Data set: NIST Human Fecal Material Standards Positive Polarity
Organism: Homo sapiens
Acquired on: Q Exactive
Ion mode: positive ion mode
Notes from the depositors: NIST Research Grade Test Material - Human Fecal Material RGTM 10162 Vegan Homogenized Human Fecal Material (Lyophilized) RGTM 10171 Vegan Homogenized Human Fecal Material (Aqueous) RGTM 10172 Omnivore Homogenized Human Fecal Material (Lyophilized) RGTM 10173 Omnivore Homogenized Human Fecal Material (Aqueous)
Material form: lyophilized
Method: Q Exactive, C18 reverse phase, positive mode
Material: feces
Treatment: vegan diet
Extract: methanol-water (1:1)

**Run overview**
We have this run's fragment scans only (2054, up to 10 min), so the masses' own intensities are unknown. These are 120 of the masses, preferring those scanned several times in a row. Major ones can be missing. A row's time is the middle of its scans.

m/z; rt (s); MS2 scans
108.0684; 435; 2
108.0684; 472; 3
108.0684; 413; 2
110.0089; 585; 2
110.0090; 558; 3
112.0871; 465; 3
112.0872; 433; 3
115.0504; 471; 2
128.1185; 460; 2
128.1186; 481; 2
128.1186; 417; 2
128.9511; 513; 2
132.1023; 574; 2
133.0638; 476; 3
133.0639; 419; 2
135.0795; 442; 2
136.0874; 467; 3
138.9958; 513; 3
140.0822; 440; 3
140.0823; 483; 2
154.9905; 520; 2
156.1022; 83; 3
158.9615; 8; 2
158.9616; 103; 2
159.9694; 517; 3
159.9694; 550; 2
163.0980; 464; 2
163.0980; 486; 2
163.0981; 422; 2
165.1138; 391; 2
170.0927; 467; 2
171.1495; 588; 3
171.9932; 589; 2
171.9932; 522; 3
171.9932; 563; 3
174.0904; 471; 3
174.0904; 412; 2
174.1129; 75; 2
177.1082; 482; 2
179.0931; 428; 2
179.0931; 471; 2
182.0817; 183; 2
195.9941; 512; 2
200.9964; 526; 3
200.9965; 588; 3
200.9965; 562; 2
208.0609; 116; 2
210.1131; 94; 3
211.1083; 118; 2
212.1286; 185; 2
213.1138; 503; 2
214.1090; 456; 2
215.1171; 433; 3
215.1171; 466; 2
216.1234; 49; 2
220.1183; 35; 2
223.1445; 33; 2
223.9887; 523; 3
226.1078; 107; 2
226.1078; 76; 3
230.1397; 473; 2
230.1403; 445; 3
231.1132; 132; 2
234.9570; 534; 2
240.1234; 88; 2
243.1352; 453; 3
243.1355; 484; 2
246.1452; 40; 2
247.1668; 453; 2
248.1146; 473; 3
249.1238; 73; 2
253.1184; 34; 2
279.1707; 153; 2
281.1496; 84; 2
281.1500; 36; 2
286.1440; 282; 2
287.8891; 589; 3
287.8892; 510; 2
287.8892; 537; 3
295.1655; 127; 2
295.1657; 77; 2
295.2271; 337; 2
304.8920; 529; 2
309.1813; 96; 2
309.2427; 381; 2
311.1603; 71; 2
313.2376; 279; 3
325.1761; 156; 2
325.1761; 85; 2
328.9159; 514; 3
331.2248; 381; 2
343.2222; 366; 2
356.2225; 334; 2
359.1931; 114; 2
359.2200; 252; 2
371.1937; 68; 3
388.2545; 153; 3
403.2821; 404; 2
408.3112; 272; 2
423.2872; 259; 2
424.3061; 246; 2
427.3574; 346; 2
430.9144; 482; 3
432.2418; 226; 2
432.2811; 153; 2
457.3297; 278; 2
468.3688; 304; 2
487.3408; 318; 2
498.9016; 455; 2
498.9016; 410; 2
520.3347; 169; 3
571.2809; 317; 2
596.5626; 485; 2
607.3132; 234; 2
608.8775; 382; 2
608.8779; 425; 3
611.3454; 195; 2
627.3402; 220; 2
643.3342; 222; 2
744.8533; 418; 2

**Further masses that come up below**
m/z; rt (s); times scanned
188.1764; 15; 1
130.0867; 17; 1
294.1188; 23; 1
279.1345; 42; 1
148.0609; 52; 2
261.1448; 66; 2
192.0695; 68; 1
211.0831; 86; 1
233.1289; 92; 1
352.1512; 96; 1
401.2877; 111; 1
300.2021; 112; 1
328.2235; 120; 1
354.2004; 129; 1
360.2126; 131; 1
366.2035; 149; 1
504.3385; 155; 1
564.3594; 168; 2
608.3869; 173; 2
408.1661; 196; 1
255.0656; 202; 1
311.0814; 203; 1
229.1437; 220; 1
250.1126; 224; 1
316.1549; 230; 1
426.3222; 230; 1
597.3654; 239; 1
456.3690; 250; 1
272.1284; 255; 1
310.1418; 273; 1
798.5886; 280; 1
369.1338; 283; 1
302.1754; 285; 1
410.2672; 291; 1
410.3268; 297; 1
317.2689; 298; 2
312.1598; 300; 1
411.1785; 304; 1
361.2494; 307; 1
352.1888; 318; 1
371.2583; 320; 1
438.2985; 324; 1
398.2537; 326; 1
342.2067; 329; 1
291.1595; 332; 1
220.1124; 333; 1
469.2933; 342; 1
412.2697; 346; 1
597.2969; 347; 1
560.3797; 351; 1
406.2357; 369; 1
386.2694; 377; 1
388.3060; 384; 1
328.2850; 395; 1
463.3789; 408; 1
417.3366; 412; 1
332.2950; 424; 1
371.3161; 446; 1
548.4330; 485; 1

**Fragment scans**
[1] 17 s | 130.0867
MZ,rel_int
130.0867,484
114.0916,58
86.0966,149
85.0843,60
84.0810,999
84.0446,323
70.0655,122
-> Tentatively Pipecolic acid, O=C(O)C1CCCCN1 (C6H11NO2, [M+H]+). (p = 0.68).
Ranked candidates for C6H11NO2 [M+H]+: Pipecolic acid, O=C(O)C1CCCCN1 0.68; none of these 0.32
Peaks: 70.0655: C4H8N+ (C2H4O2 lost); 84.0446: C4H6NO+ (C2H6O lost); 84.0810: C5H10N+ (CH2O2 lost); 86.0966: C5H12N+ (CO2 lost); 130.0867: precursor

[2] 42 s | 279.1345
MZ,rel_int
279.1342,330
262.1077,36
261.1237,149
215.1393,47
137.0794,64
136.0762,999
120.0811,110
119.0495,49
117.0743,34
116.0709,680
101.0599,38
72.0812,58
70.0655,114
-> Level 2: tyrosyl-proline | C14H18N2O4 | [M+H]+ | c1cc(CC(N)C(=O)N2CCCC2C(=O)O)ccc1O Isomers are not excluded.
Peaks: 70.0655: C4H8N+ pyrrolinium (proline/pyrrolidine immonium); 72.0812: C4H10N+; 116.0709: C5H10NO2+ from *N1CCCC1C(=O)O; 119.0495: C8H7O+; 120.0811: C8H10N+ phenylalanine immonium; 136.0762: C8H10NO+ tyrosine immonium; 262.1077: C14H16NO4+ (NH3 lost); 279.1342: precursor

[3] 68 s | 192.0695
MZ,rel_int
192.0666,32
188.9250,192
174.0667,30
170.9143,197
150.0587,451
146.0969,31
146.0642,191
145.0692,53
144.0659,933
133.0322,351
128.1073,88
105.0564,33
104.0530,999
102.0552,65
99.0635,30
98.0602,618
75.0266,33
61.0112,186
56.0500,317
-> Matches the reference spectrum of N-acetyl-dl-methionine. Formula C7H13NO3S, ion [M+H]+, structure CSCCC(NC(C)=O)C(=O)O. Ambiguous: CCCC(=O)NC(CS)C(=O)O fits too.
Peaks: 56.0500: C3H6N+; 61.0112: C2H5S+; 98.0602: C5H8NO+ (C2H6O2S lost); 102.0552: C4H8NO2+ (C3H6OS lost); 104.0530: C4H10NS+ (C3H4O3 lost); 133.0322: C5H9O2S+ (C2H5NO lost); 144.0659: C6H10NO3+ (CH4S lost); 146.0642: C6H12NOS+ (CH2O2 lost); 150.0587: C5H12NO2S+ (C2H2O lost)

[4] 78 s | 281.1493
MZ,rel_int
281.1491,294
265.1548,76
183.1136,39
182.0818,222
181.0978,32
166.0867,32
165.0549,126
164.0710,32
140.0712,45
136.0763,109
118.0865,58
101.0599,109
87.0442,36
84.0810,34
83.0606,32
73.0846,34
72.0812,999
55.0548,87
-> Formula C14H20N2O4, ion [M+H]+. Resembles Val-Tyr (CC(C)C(N)C(=O)NC(Cc1ccc(O)cc1)C(=O)O) but not peak for peak; possibly an isomer.
Peaks: 55.0548: C4H7+; 72.0812: C4H10N+; 136.0763: C8H10NO+; 165.0549: C9H9O3+; 182.0818: C9H12NO3+ (C5H9NO lost); 281.1491: precursor

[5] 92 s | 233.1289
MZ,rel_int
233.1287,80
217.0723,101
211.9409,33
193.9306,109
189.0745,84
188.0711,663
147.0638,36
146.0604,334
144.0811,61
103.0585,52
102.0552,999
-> Likely 2-(dimethylamino)-3-(1H-indol-3-yl)propanoic acid, CN(C)C(Cc1c[nH]c2ccccc12)C(=O)O (C13H16N2O2, [M+H]+). (p = 0.71). Likely class: Indoles and derivatives.
Ranked candidates for C13H16N2O2 [M+H]+: 2-(dimethylamino)-3-(1H-indol-3-yl)propanoic acid, CN(C)C(Cc1c[nH]c2ccccc12)C(=O)O 0.71; none of these 0.29
Peaks: 102.0552: C4H8NO2+ from *C(C(=O)O)N(C)C; 144.0811: C10H10N+ (C3H7NO2 lost); 146.0604: C9H8NO+ (C4H9NO lost); 188.0711: C11H10NO2+ (C2H7N lost); 233.1287: precursor

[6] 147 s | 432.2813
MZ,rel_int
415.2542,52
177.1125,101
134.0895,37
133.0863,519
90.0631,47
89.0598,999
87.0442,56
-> Likely Nonaethylene glycol, OCCOCCOCCOCCOCCOCCOCCOCCOCCO (C18H38O10, [M+NH4]+). (p = 0.88). Likely class: Organooxygen compounds.
Ranked candidates for C18H38O10 [M+NH4]+: Nonaethylene glycol, OCCOCCOCCOCCOCCOCCOCCOCCOCCO 0.88; none of these 0.12
Peaks: 87.0442: C4H7O2+; 89.0598: C4H9O2+ from *CCOCCO; 133.0863: C6H13O3+ from *CCOCCOCCO; 177.1125: C8H17O4+ from *CCOCCOCCOCCO; 415.2542: C18H39O10+ (NH3 lost)

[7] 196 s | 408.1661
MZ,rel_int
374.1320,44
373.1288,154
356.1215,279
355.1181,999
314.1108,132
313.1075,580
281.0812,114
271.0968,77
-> Tentatively COc1cc(CCC(=O)O)cc(-c2cc(CCC(=O)O)cc(OC)c2O)c1O (C20H22O8, [M+NH4]+). (p = 0.64).
Ranked candidates for C20H22O8 [M+NH4]+: COc1cc(CCC(=O)O)cc(-c2cc(CCC(=O)O)cc(OC)c2O)c1O 0.64; none of these 0.36
Peaks: 271.0968: C16H15O4+; 281.0812: C17H13O4+; 313.1075: C18H17O5+; 355.1181: C20H19O6+ (2 H2O + NH3 lost); 373.1288: C20H21O7+ (H2O + NH3 lost)

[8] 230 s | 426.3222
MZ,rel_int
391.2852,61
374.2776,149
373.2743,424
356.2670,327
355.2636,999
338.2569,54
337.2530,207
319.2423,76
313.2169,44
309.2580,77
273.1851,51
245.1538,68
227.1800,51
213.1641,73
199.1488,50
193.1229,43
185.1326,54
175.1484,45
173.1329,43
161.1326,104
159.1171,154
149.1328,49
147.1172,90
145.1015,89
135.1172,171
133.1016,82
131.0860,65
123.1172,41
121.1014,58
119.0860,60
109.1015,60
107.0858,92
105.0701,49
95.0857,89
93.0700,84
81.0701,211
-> cholic acid, CC(CCC(=O)O)C1CCC2C3C(O)CC4CC(O)CCC4(C)C3CC(O)C12C or a close isomer (C24H40O5, [M+NH4]+). (p = 0.98). Likely class: Steroids and steroid derivatives.
Ranked candidates for C24H40O5 [M+NH4]+: cholic acid, CC(CCC(=O)O)C1CCC2C3C(O)CC4CC(O)CCC4(C)C3CC(O)C12C 0.45; Muricholic acid, CC(CCC(=O)O)C1CCC2C3C(O)C(O)C4CC(O)CCC4(C)C3CCC12C 0.10; CC(CCC(=O)O)C1C(O)CC2C3C(O)CC4CCCCC4(C)C3CC(O)C21C 0.07; CC(CCC(=O)O)C1CC(O)C2C3CCC4CC(O)CCC4(C)C3C(O)CC12C 0.05; 1,3,12-Trihydroxycholan-24-oic acid, CC(CCC(=O)O)C1CCC2C3CCC4CC(O)CC(O)C4(C)C3CC(O)C12C 0.04; none of these 0.29
Peaks: 81.0701: C6H9+; 93.0700: C7H9+; 95.0857: C7H11+; 105.0701: C8H9+; 107.0858: C8H11+; 109.1015: C8H13+; 119.0860: C9H11+; 121.1014: C9H13+; 123.1172: C9H15+; 131.0860: C10H11+; 133.1016: C10H13+; 135.1172: C10H15+; 145.1015: C11H13+; 147.1172: C11H15+; 149.1328: C11H17+; 159.1171: C12H15+; 161.1326: C12H17+; 173.1329: C13H17+; 175.1484: C13H19+; 185.1326: C14H17+; 193.1229: C12H17O2+; 199.1488: C15H19+; 213.1641: C16H21+; 227.1800: C17H23+; 309.2580: C23H33+; 313.2169: C21H29O2+; 337.2530: C24H33O+; 355.2636: C24H35O2+; 373.2743: C24H37O3+ (2 H2O + NH3 lost); 391.2852: C24H39O4+ (H2O + NH3 lost)

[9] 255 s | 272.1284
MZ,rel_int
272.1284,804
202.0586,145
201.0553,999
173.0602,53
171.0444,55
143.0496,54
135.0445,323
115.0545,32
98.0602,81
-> C16H17NO3, seen as [M+H]+. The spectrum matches Piperyline, C(C=Cc1ccc2c(c1)OCO2)=CC(=O)N1CCCC1 (MSI level 2).
Peaks: 98.0602: C5H8NO+ from *C(=O)N1CCCC1; 115.0545: C9H7+; 135.0445: C8H7O2+; 143.0496: C10H7O+; 171.0444: C11H7O2+; 173.0602: C11H9O2+ from *C=CC=Cc1ccc2c(c1)OCO2; 201.0553: C12H9O3+ from *C(=O)C=CC=Cc1ccc2c(c1)OCO2; 272.1284: precursor

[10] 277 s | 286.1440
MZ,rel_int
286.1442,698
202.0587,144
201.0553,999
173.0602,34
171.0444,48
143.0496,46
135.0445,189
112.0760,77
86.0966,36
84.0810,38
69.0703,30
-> [M+H]+, C17H19NO3, c1(C=CC=CC(=O)N2CCCCC2)ccc2c(c1)OCO2, Piperine [level 2] Isomers are not excluded.
Peaks: 69.0703: C5H9+; 84.0810: C5H10N+ tetrahydropyridinium (piperidine type); 86.0966: C5H12N+ from *N1CCCCC1; 112.0760: C6H10NO+ from *C(=O)N1CCCCC1; 135.0445: C8H7O2+; 143.0496: C10H7O+; 171.0444: C11H7O2+; 173.0602: C11H9O2+ from *C=CC=Cc1ccc2c(c1)OCO2; 201.0553: C12H9O3+ from *C(=O)C=CC=Cc1ccc2c(c1)OCO2; 286.1442: precursor

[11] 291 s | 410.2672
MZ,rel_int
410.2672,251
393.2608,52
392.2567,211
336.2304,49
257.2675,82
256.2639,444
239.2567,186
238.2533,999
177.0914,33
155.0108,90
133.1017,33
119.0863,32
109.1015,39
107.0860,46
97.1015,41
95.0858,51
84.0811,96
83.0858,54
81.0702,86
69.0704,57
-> [M+H]+ of LPE O-14:1, C19H40NO6P. (p = 0.91).
Peaks: 69.0704: C5H9+; 81.0702: C6H9+; 83.0858: C6H11+; 84.0811: C5H10N+; 95.0858: C7H11+; 97.1015: C7H13+; 107.0860: C8H11+; 155.0108: C3H8O5P+; 238.2533: C16H32N+; 256.2639: C16H34NO+; 336.2304: C16H35NO4P+ (C3H6O2 lost); 392.2567: C19H39NO5P+ (H2O lost); 410.2672: precursor

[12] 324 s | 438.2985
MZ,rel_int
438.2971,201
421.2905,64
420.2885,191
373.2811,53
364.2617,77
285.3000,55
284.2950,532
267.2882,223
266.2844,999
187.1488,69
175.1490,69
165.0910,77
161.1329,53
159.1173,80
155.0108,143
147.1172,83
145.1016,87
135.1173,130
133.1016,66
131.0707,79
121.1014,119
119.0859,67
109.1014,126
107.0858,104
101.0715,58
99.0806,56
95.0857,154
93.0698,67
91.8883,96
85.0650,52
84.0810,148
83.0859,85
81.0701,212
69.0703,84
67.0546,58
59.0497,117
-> Likely the lipid LPE O-16:1 (C21H44NO6P, [M+H]+). (p = 0.82).
Peaks: 59.0497: C3H7O+; 67.0546: C5H7+; 69.0703: C5H9+; 81.0701: C6H9+; 83.0859: C6H11+; 84.0810: C5H10N+; 85.0650: C5H9O+; 93.0698: C7H9+; 95.0857: C7H11+; 99.0806: C6H11O+; 107.0858: C8H11+; 109.1014: C8H13+; 119.0859: C9H11+; 121.1014: C9H13+; 131.0707: C6H11O3+; 133.1016: C10H13+; 135.1173: C10H15+; 145.1016: C11H13+; 147.1172: C11H15+; 155.0108: C3H8O5P+; 159.1173: C12H15+; 161.1329: C12H17+; 165.0910: C10H13O2+; 175.1490: C13H19+; 187.1488: C14H19+; 266.2844: C18H36N+; 284.2950: C18H38NO+; 364.2617: C18H39NO4P+ (C3H6O2 lost); 420.2885: C21H43NO5P+ (H2O lost); 438.2971: precursor

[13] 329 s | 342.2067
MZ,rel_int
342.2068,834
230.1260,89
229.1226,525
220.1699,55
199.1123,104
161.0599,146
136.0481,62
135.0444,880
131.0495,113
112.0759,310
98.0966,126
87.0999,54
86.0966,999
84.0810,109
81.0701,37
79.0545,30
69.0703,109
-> Pipernonaline, C21H27NO3, [M+H]+, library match (level 2). SMILES O=C(C=CCCCCC=Cc1ccc2c(c1)OCO2)N1CCCCC1.
Peaks: 69.0703: C5H9+; 79.0545: C6H7+; 81.0701: C6H9+; 84.0810: C5H10N+ tetrahydropyridinium (piperidine type); 86.0966: C5H12N+ from *N1CCCCC1; 98.0966: C6H12N+; 112.0759: C6H10NO+ from *C(=O)N1CCCCC1; 131.0495: C9H7O+; 135.0444: C8H7O2+; 161.0599: C10H9O2+ from *CC=Cc1ccc2c(c1)OCO2; 199.1123: C14H15O+; 220.1699: C14H22NO+ from *C=CCCCCC=CC(=O)N1CCCCC1; 229.1226: C15H17O2+ from *C=CCCCCC=Cc1ccc2c(c1)OCO2; 342.2068: precursor

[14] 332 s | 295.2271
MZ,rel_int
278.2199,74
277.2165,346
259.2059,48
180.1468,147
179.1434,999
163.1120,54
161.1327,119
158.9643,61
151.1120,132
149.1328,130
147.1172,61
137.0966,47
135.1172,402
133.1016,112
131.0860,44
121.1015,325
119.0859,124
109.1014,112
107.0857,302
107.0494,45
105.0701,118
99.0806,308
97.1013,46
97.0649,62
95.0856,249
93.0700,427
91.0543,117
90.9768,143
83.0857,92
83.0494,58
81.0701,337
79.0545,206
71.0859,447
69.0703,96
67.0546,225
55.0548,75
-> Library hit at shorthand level: FA 18:3;O | C18H30O3 | [M+H]+.
Peaks: 55.0548: C4H7+; 67.0546: C5H7+; 69.0703: C5H9+; 71.0859: C5H11+; 79.0545: C6H7+; 81.0701: C6H9+; 83.0494: C5H7O+; 83.0857: C6H11+; 91.0543: C7H7+; 93.0700: C7H9+; 95.0856: C7H11+; 97.0649: C6H9O+; 97.1013: C7H13+; 99.0806: C6H11O+; 105.0701: C8H9+; 107.0494: C7H7O+; 107.0857: C8H11+; 109.1014: C8H13+; 119.0859: C9H11+; 121.1015: C9H13+; 131.0860: C10H11+; 133.1016: C10H13+; 135.1172: C10H15+; 137.0966: C9H13O+; 147.1172: C11H15+; 149.1328: C11H17+; 151.1120: C10H15O+; 161.1327: C12H17+; 163.1120: C11H15O+; 179.1434: C12H19O+; 277.2165: C18H29O2+ (H2O lost)

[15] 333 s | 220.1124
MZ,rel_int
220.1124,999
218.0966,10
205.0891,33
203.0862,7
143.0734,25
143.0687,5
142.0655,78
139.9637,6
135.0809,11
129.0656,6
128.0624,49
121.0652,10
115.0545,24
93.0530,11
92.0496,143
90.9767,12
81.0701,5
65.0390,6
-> Tentatively N-Phenyl-1-naphthylamine, c1ccc(Nc2cccc3ccccc23)cc1 (C16H13N, [M+H]+). (p = 0.54).
Ranked candidates for C16H13N [M+H]+: N-Phenyl-1-naphthylamine, c1ccc(Nc2cccc3ccccc23)cc1 0.54; N-phenyl-3H-naphthalen-2-imine, C1=c2ccccc2=CC(=Nc2ccccc2)C1 0.22; none of these 0.24
Peaks: 65.0390: C5H5+; 92.0496: C6H6N+; 115.0545: C9H7+; 128.0624: C10H8+•; 142.0655: C10H8N+ (C6H6 lost); 143.0734: C10H9N+•; 203.0862: C16H11+ (NH3 lost); 205.0891: C15H11N+•; 220.1124: precursor

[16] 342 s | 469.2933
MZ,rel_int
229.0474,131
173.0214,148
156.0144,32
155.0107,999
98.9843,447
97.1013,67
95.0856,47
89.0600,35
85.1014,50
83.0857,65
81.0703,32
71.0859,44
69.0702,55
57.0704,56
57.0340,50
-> [M+H]+ of LPG O-16:1, C22H45O8P. (p = 0.93).
Peaks: 57.0340: C3H5O+; 57.0704: C4H9+; 69.0702: C5H9+; 71.0859: C5H11+; 83.0857: C6H11+; 85.1014: C6H13+; 95.0856: C7H11+; 97.1013: C7H13+; 98.9843: H4O4P+; 155.0107: C3H8O5P+; 173.0214: C3H10O6P+; 229.0474: C6H14O7P+

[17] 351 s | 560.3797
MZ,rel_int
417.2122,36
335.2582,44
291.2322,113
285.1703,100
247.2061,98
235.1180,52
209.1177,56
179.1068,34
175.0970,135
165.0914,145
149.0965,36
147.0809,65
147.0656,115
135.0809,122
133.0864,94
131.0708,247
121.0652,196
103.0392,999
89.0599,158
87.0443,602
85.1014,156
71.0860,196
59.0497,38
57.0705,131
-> [M+NH4]+ of C29H50O9; a weak lead is CCCCCCCCCc1ccc(OCCOCCOCCOCCOCCOCCOCC(=O)O)cc1 or something close to it. (p = 0.52).
Ranked candidates for C29H50O9 [M+NH4]+: CCCCCCCCCc1ccc(OCCOCCOCCOCCOCCOCCOCC(=O)O)cc1 0.36; CCC(C)CCC(CC)c1ccc(OCCOCCOCCOCCOCCOCCOCC(=O)O)cc1 0.08; none of these 0.56
Peaks: 57.0705: C4H9+; 71.0860: C5H11+; 85.1014: C6H13+; 87.0443: C4H7O2+; 89.0599: C4H9O2+; 103.0392: C4H7O3+; 121.0652: C8H9O+; 131.0708: C6H11O3+; 133.0864: C6H13O3+; 135.0809: C9H11O+; 147.0656: C6H11O4+; 147.0809: C10H11O+; 165.0914: C10H13O2+; 175.0970: C8H15O4+; 209.1177: C12H17O3+; 235.1180: C10H19O6+; 247.2061: C17H27O+; 285.1703: C15H25O5+; 291.2322: C19H31O2+; 335.2582: C21H35O3+

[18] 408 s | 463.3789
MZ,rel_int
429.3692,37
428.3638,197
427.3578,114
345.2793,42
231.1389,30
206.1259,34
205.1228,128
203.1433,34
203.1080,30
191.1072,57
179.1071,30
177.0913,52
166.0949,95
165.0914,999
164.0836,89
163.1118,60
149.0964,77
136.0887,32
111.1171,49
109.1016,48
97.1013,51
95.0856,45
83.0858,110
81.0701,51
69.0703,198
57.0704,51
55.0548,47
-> [M+H]+ of C29H50O4; a weak lead is Cc1c(C)c2c(c(C)c1O)CCC(C)(CCCC(C)CCCC(C)(O)CCCC(C)(C)O)O2 or something close to it. (p = 0.51).
Ranked candidates for C29H50O4 [M+H]+: Cc1c(C)c2c(c(C)c1O)CCC(C)(CCCC(C)CCCC(C)(O)CCCC(C)(C)O)O2 0.15; Cc1c(C)c2c(c(C)c1O)CCC(C)(CCCC(C)CC(O)CC(C)CCCC(C)(C)O)O2 0.05; none of these 0.80
Peaks: 55.0548: C4H7+; 57.0704: C4H9+; 69.0703: C5H9+; 81.0701: C6H9+; 83.0858: C6H11+; 95.0856: C7H11+; 97.1013: C7H13+; 109.1016: C8H13+; 111.1171: C8H15+; 149.0964: C10H13O+; 163.1118: C11H15O+; 165.0914: C10H13O2+; 177.0913: C11H13O2+; 191.1072: C12H15O2+; 205.1228: C13H17O2+; 345.2793: C23H37O2+; 427.3578: C29H47O2+ (2 H2O lost)

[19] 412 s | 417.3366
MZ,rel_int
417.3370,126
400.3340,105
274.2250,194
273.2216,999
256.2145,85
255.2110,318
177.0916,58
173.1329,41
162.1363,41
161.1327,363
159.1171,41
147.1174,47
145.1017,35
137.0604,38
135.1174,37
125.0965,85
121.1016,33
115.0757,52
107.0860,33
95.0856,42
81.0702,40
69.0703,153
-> Level 3: C27H44O3 | [M+H]+ | Tigogenin or isomer | CC1CCC2(OC1)OC1CC3C4CCC5CC(O)CCC5(C)C4CCC3(C)C1C2C.
Peaks: 69.0703: C5H9+; 81.0702: C6H9+; 95.0856: C7H11+; 115.0757: C6H11O2+; 121.1016: C9H13+; 125.0965: C8H13O+; 135.1174: C10H15+; 145.1017: C11H13+; 147.1174: C11H15+; 159.1171: C12H15+; 161.1327: C12H17+; 173.1329: C13H17+; 255.2110: C19H27+; 273.2216: C19H29O+; 417.3370: precursor

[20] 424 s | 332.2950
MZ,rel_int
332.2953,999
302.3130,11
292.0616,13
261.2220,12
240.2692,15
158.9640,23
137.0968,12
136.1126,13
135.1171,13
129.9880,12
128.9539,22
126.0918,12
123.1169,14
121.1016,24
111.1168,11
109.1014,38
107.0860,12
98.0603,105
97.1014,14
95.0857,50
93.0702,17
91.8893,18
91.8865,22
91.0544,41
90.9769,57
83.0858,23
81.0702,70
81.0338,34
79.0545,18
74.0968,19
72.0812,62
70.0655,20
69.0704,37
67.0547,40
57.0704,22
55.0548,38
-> A weak lead: FA 18:3 amide of pyrrolidine, C22H37NO, [M+H]+. (p = 0.66).
Peaks: 55.0548: C4H7+; 57.0704: C4H9+; 67.0547: C5H7+; 69.0704: C5H9+; 70.0655: C4H8N+; 72.0812: C4H10N+; 74.0968: C4H12N+; 79.0545: C6H7+; 81.0338: C5H5O+; 81.0702: C6H9+; 83.0858: C6H11+; 91.0544: C7H7+; 93.0702: C7H9+; 95.0857: C7H11+; 97.1014: C7H13+; 98.0603: C5H8NO+; 107.0860: C8H11+; 109.1014: C8H13+; 111.1168: C8H15+; 121.1016: C9H13+; 123.1169: C9H15+; 126.0918: C7H12NO+; 135.1171: C10H15+; 136.1126: C9H14N+; 137.0968: C9H13O+; 240.2692: C16H34N+ (C6H4O lost); 261.2220: C18H29O+ (C4H9N lost); 332.2953: precursor

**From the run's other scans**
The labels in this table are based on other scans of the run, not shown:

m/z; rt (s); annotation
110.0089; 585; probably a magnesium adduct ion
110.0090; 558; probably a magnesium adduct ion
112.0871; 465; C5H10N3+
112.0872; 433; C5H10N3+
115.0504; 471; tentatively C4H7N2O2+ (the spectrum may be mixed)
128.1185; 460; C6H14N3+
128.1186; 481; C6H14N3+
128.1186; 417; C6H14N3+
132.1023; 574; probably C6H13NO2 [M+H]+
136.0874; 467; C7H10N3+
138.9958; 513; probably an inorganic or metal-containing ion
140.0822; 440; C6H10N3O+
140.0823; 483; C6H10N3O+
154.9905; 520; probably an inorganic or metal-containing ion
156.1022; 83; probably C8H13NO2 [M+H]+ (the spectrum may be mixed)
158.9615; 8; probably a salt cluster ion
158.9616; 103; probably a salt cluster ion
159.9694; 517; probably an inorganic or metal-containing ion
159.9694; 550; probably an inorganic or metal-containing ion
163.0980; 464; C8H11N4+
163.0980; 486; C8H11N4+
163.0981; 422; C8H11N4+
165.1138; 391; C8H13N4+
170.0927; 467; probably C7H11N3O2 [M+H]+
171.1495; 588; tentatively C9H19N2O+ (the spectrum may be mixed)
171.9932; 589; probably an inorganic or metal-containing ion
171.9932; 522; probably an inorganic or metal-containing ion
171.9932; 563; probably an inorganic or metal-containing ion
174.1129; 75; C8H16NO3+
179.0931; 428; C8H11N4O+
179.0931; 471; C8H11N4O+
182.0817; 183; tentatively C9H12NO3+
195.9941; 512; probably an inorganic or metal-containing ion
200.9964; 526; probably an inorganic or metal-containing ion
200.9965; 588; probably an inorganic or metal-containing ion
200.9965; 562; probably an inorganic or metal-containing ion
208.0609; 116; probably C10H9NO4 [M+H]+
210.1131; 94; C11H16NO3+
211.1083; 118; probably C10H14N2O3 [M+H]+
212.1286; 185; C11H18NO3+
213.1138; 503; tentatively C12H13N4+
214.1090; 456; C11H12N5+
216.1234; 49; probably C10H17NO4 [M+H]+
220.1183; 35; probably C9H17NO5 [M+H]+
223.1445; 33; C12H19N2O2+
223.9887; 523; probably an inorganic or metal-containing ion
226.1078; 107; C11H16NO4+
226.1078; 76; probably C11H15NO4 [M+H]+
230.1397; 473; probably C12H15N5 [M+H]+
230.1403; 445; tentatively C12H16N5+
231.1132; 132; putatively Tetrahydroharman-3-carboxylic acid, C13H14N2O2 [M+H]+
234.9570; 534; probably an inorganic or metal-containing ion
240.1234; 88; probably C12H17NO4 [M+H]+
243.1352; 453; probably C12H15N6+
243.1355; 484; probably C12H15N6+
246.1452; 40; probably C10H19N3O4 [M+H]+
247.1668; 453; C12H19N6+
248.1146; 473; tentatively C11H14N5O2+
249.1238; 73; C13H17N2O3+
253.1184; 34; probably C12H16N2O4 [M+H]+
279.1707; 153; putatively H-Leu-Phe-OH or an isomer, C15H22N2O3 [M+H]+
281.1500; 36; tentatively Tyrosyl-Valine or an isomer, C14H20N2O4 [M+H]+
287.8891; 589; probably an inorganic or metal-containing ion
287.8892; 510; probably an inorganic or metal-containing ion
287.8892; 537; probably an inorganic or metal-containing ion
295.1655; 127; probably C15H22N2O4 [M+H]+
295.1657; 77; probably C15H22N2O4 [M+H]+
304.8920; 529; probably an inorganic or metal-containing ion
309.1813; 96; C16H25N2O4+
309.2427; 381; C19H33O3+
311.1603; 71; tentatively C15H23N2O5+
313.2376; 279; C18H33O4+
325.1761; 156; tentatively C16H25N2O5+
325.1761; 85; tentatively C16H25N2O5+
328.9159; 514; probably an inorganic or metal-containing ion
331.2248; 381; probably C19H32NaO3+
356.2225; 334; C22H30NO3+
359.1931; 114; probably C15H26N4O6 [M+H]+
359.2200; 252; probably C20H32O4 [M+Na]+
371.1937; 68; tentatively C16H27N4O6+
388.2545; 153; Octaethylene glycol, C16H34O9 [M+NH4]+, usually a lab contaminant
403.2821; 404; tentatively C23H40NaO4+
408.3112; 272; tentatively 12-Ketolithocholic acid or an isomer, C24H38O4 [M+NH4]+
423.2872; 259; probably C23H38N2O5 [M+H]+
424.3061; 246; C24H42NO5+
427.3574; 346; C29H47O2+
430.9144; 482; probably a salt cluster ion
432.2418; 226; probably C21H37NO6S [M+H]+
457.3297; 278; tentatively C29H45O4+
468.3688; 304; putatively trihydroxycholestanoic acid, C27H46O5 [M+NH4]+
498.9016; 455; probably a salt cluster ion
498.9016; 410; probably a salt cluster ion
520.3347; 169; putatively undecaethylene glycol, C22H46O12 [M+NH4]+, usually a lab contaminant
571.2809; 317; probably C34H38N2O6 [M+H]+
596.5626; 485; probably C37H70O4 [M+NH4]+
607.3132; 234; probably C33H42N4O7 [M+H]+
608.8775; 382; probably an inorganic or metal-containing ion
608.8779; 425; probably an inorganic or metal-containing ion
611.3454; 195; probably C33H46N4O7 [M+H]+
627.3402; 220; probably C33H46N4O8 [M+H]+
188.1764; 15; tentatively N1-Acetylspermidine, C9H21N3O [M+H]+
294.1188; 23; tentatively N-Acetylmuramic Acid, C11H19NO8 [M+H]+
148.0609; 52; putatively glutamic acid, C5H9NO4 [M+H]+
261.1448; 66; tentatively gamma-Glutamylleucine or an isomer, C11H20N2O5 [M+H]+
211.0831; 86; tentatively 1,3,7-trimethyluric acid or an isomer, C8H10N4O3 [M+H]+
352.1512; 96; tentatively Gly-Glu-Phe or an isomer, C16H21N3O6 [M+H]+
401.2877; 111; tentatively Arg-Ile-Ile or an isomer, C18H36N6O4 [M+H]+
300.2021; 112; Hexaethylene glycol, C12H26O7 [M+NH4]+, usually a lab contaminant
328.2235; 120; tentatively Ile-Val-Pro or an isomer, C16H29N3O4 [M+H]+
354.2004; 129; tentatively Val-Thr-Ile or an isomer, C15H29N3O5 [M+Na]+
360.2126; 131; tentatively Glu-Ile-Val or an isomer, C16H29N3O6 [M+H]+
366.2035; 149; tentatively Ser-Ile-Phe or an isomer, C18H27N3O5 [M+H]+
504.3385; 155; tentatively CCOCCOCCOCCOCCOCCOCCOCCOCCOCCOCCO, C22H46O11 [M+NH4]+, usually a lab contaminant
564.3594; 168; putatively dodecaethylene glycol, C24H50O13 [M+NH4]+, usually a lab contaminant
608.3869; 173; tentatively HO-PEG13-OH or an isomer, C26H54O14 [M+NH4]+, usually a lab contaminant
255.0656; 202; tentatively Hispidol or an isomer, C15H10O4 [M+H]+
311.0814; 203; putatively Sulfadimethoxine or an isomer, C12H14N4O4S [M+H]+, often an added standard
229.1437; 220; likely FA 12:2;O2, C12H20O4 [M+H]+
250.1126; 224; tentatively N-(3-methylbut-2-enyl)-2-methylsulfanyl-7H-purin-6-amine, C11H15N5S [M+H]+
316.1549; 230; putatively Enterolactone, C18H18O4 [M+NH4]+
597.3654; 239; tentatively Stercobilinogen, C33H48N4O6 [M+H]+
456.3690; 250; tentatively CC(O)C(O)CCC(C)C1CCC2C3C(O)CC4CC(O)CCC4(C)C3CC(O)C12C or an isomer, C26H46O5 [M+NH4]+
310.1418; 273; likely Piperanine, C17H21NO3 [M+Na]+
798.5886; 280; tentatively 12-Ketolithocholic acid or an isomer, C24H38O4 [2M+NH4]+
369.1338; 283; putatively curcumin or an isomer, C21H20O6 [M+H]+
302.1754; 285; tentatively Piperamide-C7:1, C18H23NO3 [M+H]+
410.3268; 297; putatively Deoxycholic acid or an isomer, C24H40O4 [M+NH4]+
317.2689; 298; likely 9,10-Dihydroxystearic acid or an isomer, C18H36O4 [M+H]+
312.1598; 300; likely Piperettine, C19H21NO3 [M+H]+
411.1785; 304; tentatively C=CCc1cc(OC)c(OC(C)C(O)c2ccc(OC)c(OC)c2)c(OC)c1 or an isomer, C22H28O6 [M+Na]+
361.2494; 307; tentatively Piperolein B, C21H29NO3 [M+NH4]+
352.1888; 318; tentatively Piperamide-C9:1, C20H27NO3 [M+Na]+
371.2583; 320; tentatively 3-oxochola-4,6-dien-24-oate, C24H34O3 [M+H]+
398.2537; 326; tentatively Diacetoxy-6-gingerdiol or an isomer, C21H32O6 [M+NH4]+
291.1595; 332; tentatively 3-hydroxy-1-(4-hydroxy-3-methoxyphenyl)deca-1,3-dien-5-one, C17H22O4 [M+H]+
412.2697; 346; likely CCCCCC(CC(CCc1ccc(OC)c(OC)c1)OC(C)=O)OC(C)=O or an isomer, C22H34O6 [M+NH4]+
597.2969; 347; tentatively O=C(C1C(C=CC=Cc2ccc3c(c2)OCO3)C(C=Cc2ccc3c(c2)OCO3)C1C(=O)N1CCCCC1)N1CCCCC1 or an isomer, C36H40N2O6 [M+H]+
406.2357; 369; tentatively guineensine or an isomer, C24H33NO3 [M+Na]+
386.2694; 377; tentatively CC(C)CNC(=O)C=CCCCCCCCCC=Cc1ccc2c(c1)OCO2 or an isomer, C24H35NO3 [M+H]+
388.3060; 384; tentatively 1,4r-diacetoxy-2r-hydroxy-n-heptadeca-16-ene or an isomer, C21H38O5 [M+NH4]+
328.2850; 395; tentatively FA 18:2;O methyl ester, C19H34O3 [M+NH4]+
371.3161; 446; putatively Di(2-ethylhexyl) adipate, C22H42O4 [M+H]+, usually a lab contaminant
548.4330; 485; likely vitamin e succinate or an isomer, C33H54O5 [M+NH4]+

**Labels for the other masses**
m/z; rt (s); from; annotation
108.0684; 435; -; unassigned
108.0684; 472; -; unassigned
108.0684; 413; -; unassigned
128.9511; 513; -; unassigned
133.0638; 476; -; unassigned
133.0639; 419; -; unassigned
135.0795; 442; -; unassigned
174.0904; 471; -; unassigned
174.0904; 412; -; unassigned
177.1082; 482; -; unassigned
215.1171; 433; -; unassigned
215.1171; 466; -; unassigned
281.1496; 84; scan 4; tentatively Val-Tyr or an isomer, C14H20N2O4 [M+H]+
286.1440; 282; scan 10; putatively Piperine, C17H19NO3 [M+H]+
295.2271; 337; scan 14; putatively FA 18:3;O, C18H30O3 [M+H]+
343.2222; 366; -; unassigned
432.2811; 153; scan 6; likely Nonaethylene glycol, C18H38O10 [M+NH4]+, usually a lab contaminant
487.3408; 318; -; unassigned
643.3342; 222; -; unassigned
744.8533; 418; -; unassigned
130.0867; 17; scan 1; tentatively Pipecolic acid, C6H11NO2 [M+H]+
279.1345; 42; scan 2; putatively tyrosyl-proline, C14H18N2O4 [M+H]+
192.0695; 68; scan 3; putatively N-acetyl-dl-methionine or an isomer, C7H13NO3S [M+H]+
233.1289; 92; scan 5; likely 2-(dimethylamino)-3-(1H-indol-3-yl)propanoic acid, C13H16N2O2 [M+H]+
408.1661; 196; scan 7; tentatively COc1cc(CCC(=O)O)cc(-c2cc(CCC(=O)O)cc(OC)c2O)c1O, C20H22O8 [M+NH4]+
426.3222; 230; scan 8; cholic acid or an isomer, C24H40O5 [M+NH4]+
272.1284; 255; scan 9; putatively Piperyline, C16H17NO3 [M+H]+
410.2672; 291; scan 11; LPE O-14:1, C19H40NO6P [M+H]+
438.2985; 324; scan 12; likely LPE O-16:1, C21H44NO6P [M+H]+
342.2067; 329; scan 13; putatively Pipernonaline, C21H27NO3 [M+H]+
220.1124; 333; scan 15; tentatively N-Phenyl-1-naphthylamine, C16H13N [M+H]+, usually a lab contaminant
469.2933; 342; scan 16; LPG O-16:1, C22H45O8P [M+H]+
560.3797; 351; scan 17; tentatively CCCCCCCCCc1ccc(OCCOCCOCCOCCOCCOCCOCC(=O)O)cc1 or an isomer, C29H50O9 [M+NH4]+, usually a lab contaminant
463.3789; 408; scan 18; tentatively Cc1c(C)c2c(c(C)c1O)CCC(C)(CCCC(C)CCCC(C)(O)CCCC(C)(C)O)O2 or an isomer, C29H50O4 [M+H]+
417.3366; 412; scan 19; tentatively Tigogenin or an isomer, C27H44O3 [M+H]+
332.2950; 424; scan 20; tentatively FA 18:3 amide of pyrrolidine, C22H37NO [M+H]+

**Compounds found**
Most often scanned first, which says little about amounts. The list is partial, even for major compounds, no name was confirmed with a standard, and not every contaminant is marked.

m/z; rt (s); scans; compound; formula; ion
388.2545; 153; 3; Octaethylene glycol, usually a lab contaminant; C16H34O9; [M+NH4]+
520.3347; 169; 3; putatively undecaethylene glycol, usually a lab contaminant; C22H46O12; [M+NH4]+
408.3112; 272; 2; tentatively 12-Ketolithocholic acid or an isomer; C24H38O4; [M+NH4]+
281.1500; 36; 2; tentatively Tyrosyl-Valine or an isomer; C14H20N2O4; [M+H]+
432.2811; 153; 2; likely Nonaethylene glycol, usually a lab contaminant; C18H38O10; [M+NH4]+
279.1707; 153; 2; putatively H-Leu-Phe-OH or an isomer; C15H22N2O3; [M+H]+
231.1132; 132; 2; putatively Tetrahydroharman-3-carboxylic acid; C13H14N2O2; [M+H]+
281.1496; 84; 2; tentatively Val-Tyr or an isomer; C14H20N2O4; [M+H]+
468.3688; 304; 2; putatively trihydroxycholestanoic acid; C27H46O5; [M+NH4]+
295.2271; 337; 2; putatively FA 18:3;O; C18H30O3; [M+H]+
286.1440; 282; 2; putatively Piperine; C17H19NO3; [M+H]+
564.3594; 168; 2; putatively dodecaethylene glycol, usually a lab contaminant; C24H50O13; [M+NH4]+
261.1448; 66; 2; tentatively gamma-Glutamylleucine or an isomer; C11H20N2O5; [M+H]+
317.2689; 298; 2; likely 9,10-Dihydroxystearic acid or an isomer; C18H36O4; [M+H]+
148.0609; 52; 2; putatively glutamic acid; C5H9NO4; [M+H]+
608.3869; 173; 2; tentatively HO-PEG13-OH or an isomer, usually a lab contaminant; C26H54O14; [M+NH4]+
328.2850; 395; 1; tentatively FA 18:2;O methyl ester; C19H34O3; [M+NH4]+
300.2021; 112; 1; Hexaethylene glycol, usually a lab contaminant; C12H26O7; [M+NH4]+
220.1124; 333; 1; tentatively N-Phenyl-1-naphthylamine, usually a lab contaminant; C16H13N; [M+H]+
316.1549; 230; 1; putatively Enterolactone; C18H18O4; [M+NH4]+
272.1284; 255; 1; putatively Piperyline; C16H17NO3; [M+H]+
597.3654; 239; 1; tentatively Stercobilinogen; C33H48N4O6; [M+H]+
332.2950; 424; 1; tentatively FA 18:3 amide of pyrrolidine; C22H37NO; [M+H]+
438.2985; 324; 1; likely LPE O-16:1; C21H44NO6P; [M+H]+
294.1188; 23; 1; tentatively N-Acetylmuramic Acid; C11H19NO8; [M+H]+
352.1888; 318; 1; tentatively Piperamide-C9:1; C20H27NO3; [M+Na]+
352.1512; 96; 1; tentatively Gly-Glu-Phe or an isomer; C16H21N3O6; [M+H]+
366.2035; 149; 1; tentatively Ser-Ile-Phe or an isomer; C18H27N3O5; [M+H]+
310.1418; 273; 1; likely Piperanine; C17H21NO3; [M+Na]+
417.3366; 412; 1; tentatively Tigogenin or an isomer; C27H44O3; [M+H]+
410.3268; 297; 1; putatively Deoxycholic acid or an isomer; C24H40O4; [M+NH4]+
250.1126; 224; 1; tentatively N-(3-methylbut-2-enyl)-2-methylsulfanyl-7H-purin-6-amine; C11H15N5S; [M+H]+
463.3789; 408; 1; tentatively Cc1c(C)c2c(c(C)c1O)CCC(C)(CCCC(C)CCCC(C)(O)CCCC(C)(C)O)O2 or an isomer; C29H50O4; [M+H]+
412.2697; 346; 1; likely CCCCCC(CC(CCc1ccc(OC)c(OC)c1)OC(C)=O)OC(C)=O or an isomer; C22H34O6; [M+NH4]+
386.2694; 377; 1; tentatively CC(C)CNC(=O)C=CCCCCCCCCC=Cc1ccc2c(c1)OCO2 or an isomer; C24H35NO3; [M+H]+
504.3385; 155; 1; tentatively CCOCCOCCOCCOCCOCCOCCOCCOCCOCCOCCO, usually a lab contaminant; C22H46O11; [M+NH4]+
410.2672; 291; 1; LPE O-14:1; C19H40NO6P; [M+H]+
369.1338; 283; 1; putatively curcumin or an isomer; C21H20O6; [M+H]+
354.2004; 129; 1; tentatively Val-Thr-Ile or an isomer; C15H29N3O5; [M+Na]+
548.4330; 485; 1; likely vitamin e succinate or an isomer; C33H54O5; [M+NH4]+
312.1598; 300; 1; likely Piperettine; C19H21NO3; [M+H]+
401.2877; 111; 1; tentatively Arg-Ile-Ile or an isomer; C18H36N6O4; [M+H]+
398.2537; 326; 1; tentatively Diacetoxy-6-gingerdiol or an isomer; C21H32O6; [M+NH4]+
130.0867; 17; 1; tentatively Pipecolic acid; C6H11NO2; [M+H]+
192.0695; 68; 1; putatively N-acetyl-dl-methionine or an isomer; C7H13NO3S; [M+H]+
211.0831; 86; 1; tentatively 1,3,7-trimethyluric acid or an isomer; C8H10N4O3; [M+H]+
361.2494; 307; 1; tentatively Piperolein B; C21H29NO3; [M+NH4]+
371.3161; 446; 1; putatively Di(2-ethylhexyl) adipate, usually a lab contaminant; C22H42O4; [M+H]+
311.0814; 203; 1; putatively Sulfadimethoxine or an isomer, often an added standard; C12H14N4O4S; [M+H]+
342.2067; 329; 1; putatively Pipernonaline; C21H27NO3; [M+H]+
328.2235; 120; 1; tentatively Ile-Val-Pro or an isomer; C16H29N3O4; [M+H]+
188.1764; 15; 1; tentatively N1-Acetylspermidine; C9H21N3O; [M+H]+
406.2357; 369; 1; tentatively guineensine or an isomer; C24H33NO3; [M+Na]+
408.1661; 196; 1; tentatively COc1cc(CCC(=O)O)cc(-c2cc(CCC(=O)O)cc(OC)c2O)c1O; C20H22O8; [M+NH4]+
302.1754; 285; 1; tentatively Piperamide-C7:1; C18H23NO3; [M+H]+
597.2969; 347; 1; tentatively O=C(C1C(C=CC=Cc2ccc3c(c2)OCO3)C(C=Cc2ccc3c(c2)OCO3)C1C(=O)N1CCCCC1)N1CCCCC1 or an isomer; C36H40N2O6; [M+H]+
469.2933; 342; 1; LPG O-16:1; C22H45O8P; [M+H]+
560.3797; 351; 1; tentatively CCCCCCCCCc1ccc(OCCOCCOCCOCCOCCOCCOCC(=O)O)cc1 or an isomer, usually a lab contaminant; C29H50O9; [M+NH4]+
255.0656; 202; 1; tentatively Hispidol or an isomer; C15H10O4; [M+H]+
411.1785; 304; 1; tentatively C=CCc1cc(OC)c(OC(C)C(O)c2ccc(OC)c(OC)c2)c(OC)c1 or an isomer; C22H28O6; [M+Na]+
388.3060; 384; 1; tentatively 1,4r-diacetoxy-2r-hydroxy-n-heptadeca-16-ene or an isomer; C21H38O5; [M+NH4]+
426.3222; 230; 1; cholic acid or an isomer; C24H40O5; [M+NH4]+
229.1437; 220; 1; likely FA 12:2;O2; C12H20O4; [M+H]+
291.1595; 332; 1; tentatively 3-hydroxy-1-(4-hydroxy-3-methoxyphenyl)deca-1,3-dien-5-one; C17H22O4; [M+H]+
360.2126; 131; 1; tentatively Glu-Ile-Val or an isomer; C16H29N3O6; [M+H]+
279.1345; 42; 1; putatively tyrosyl-proline; C14H18N2O4; [M+H]+
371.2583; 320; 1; tentatively 3-oxochola-4,6-dien-24-oate; C24H34O3; [M+H]+
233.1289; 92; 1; likely 2-(dimethylamino)-3-(1H-indol-3-yl)propanoic acid; C13H16N2O2; [M+H]+
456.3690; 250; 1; tentatively CC(O)C(O)CCC(C)C1CCC2C3C(O)CC4CC(O)CCC4(C)C3CC(O)C12C or an isomer; C26H46O5; [M+NH4]+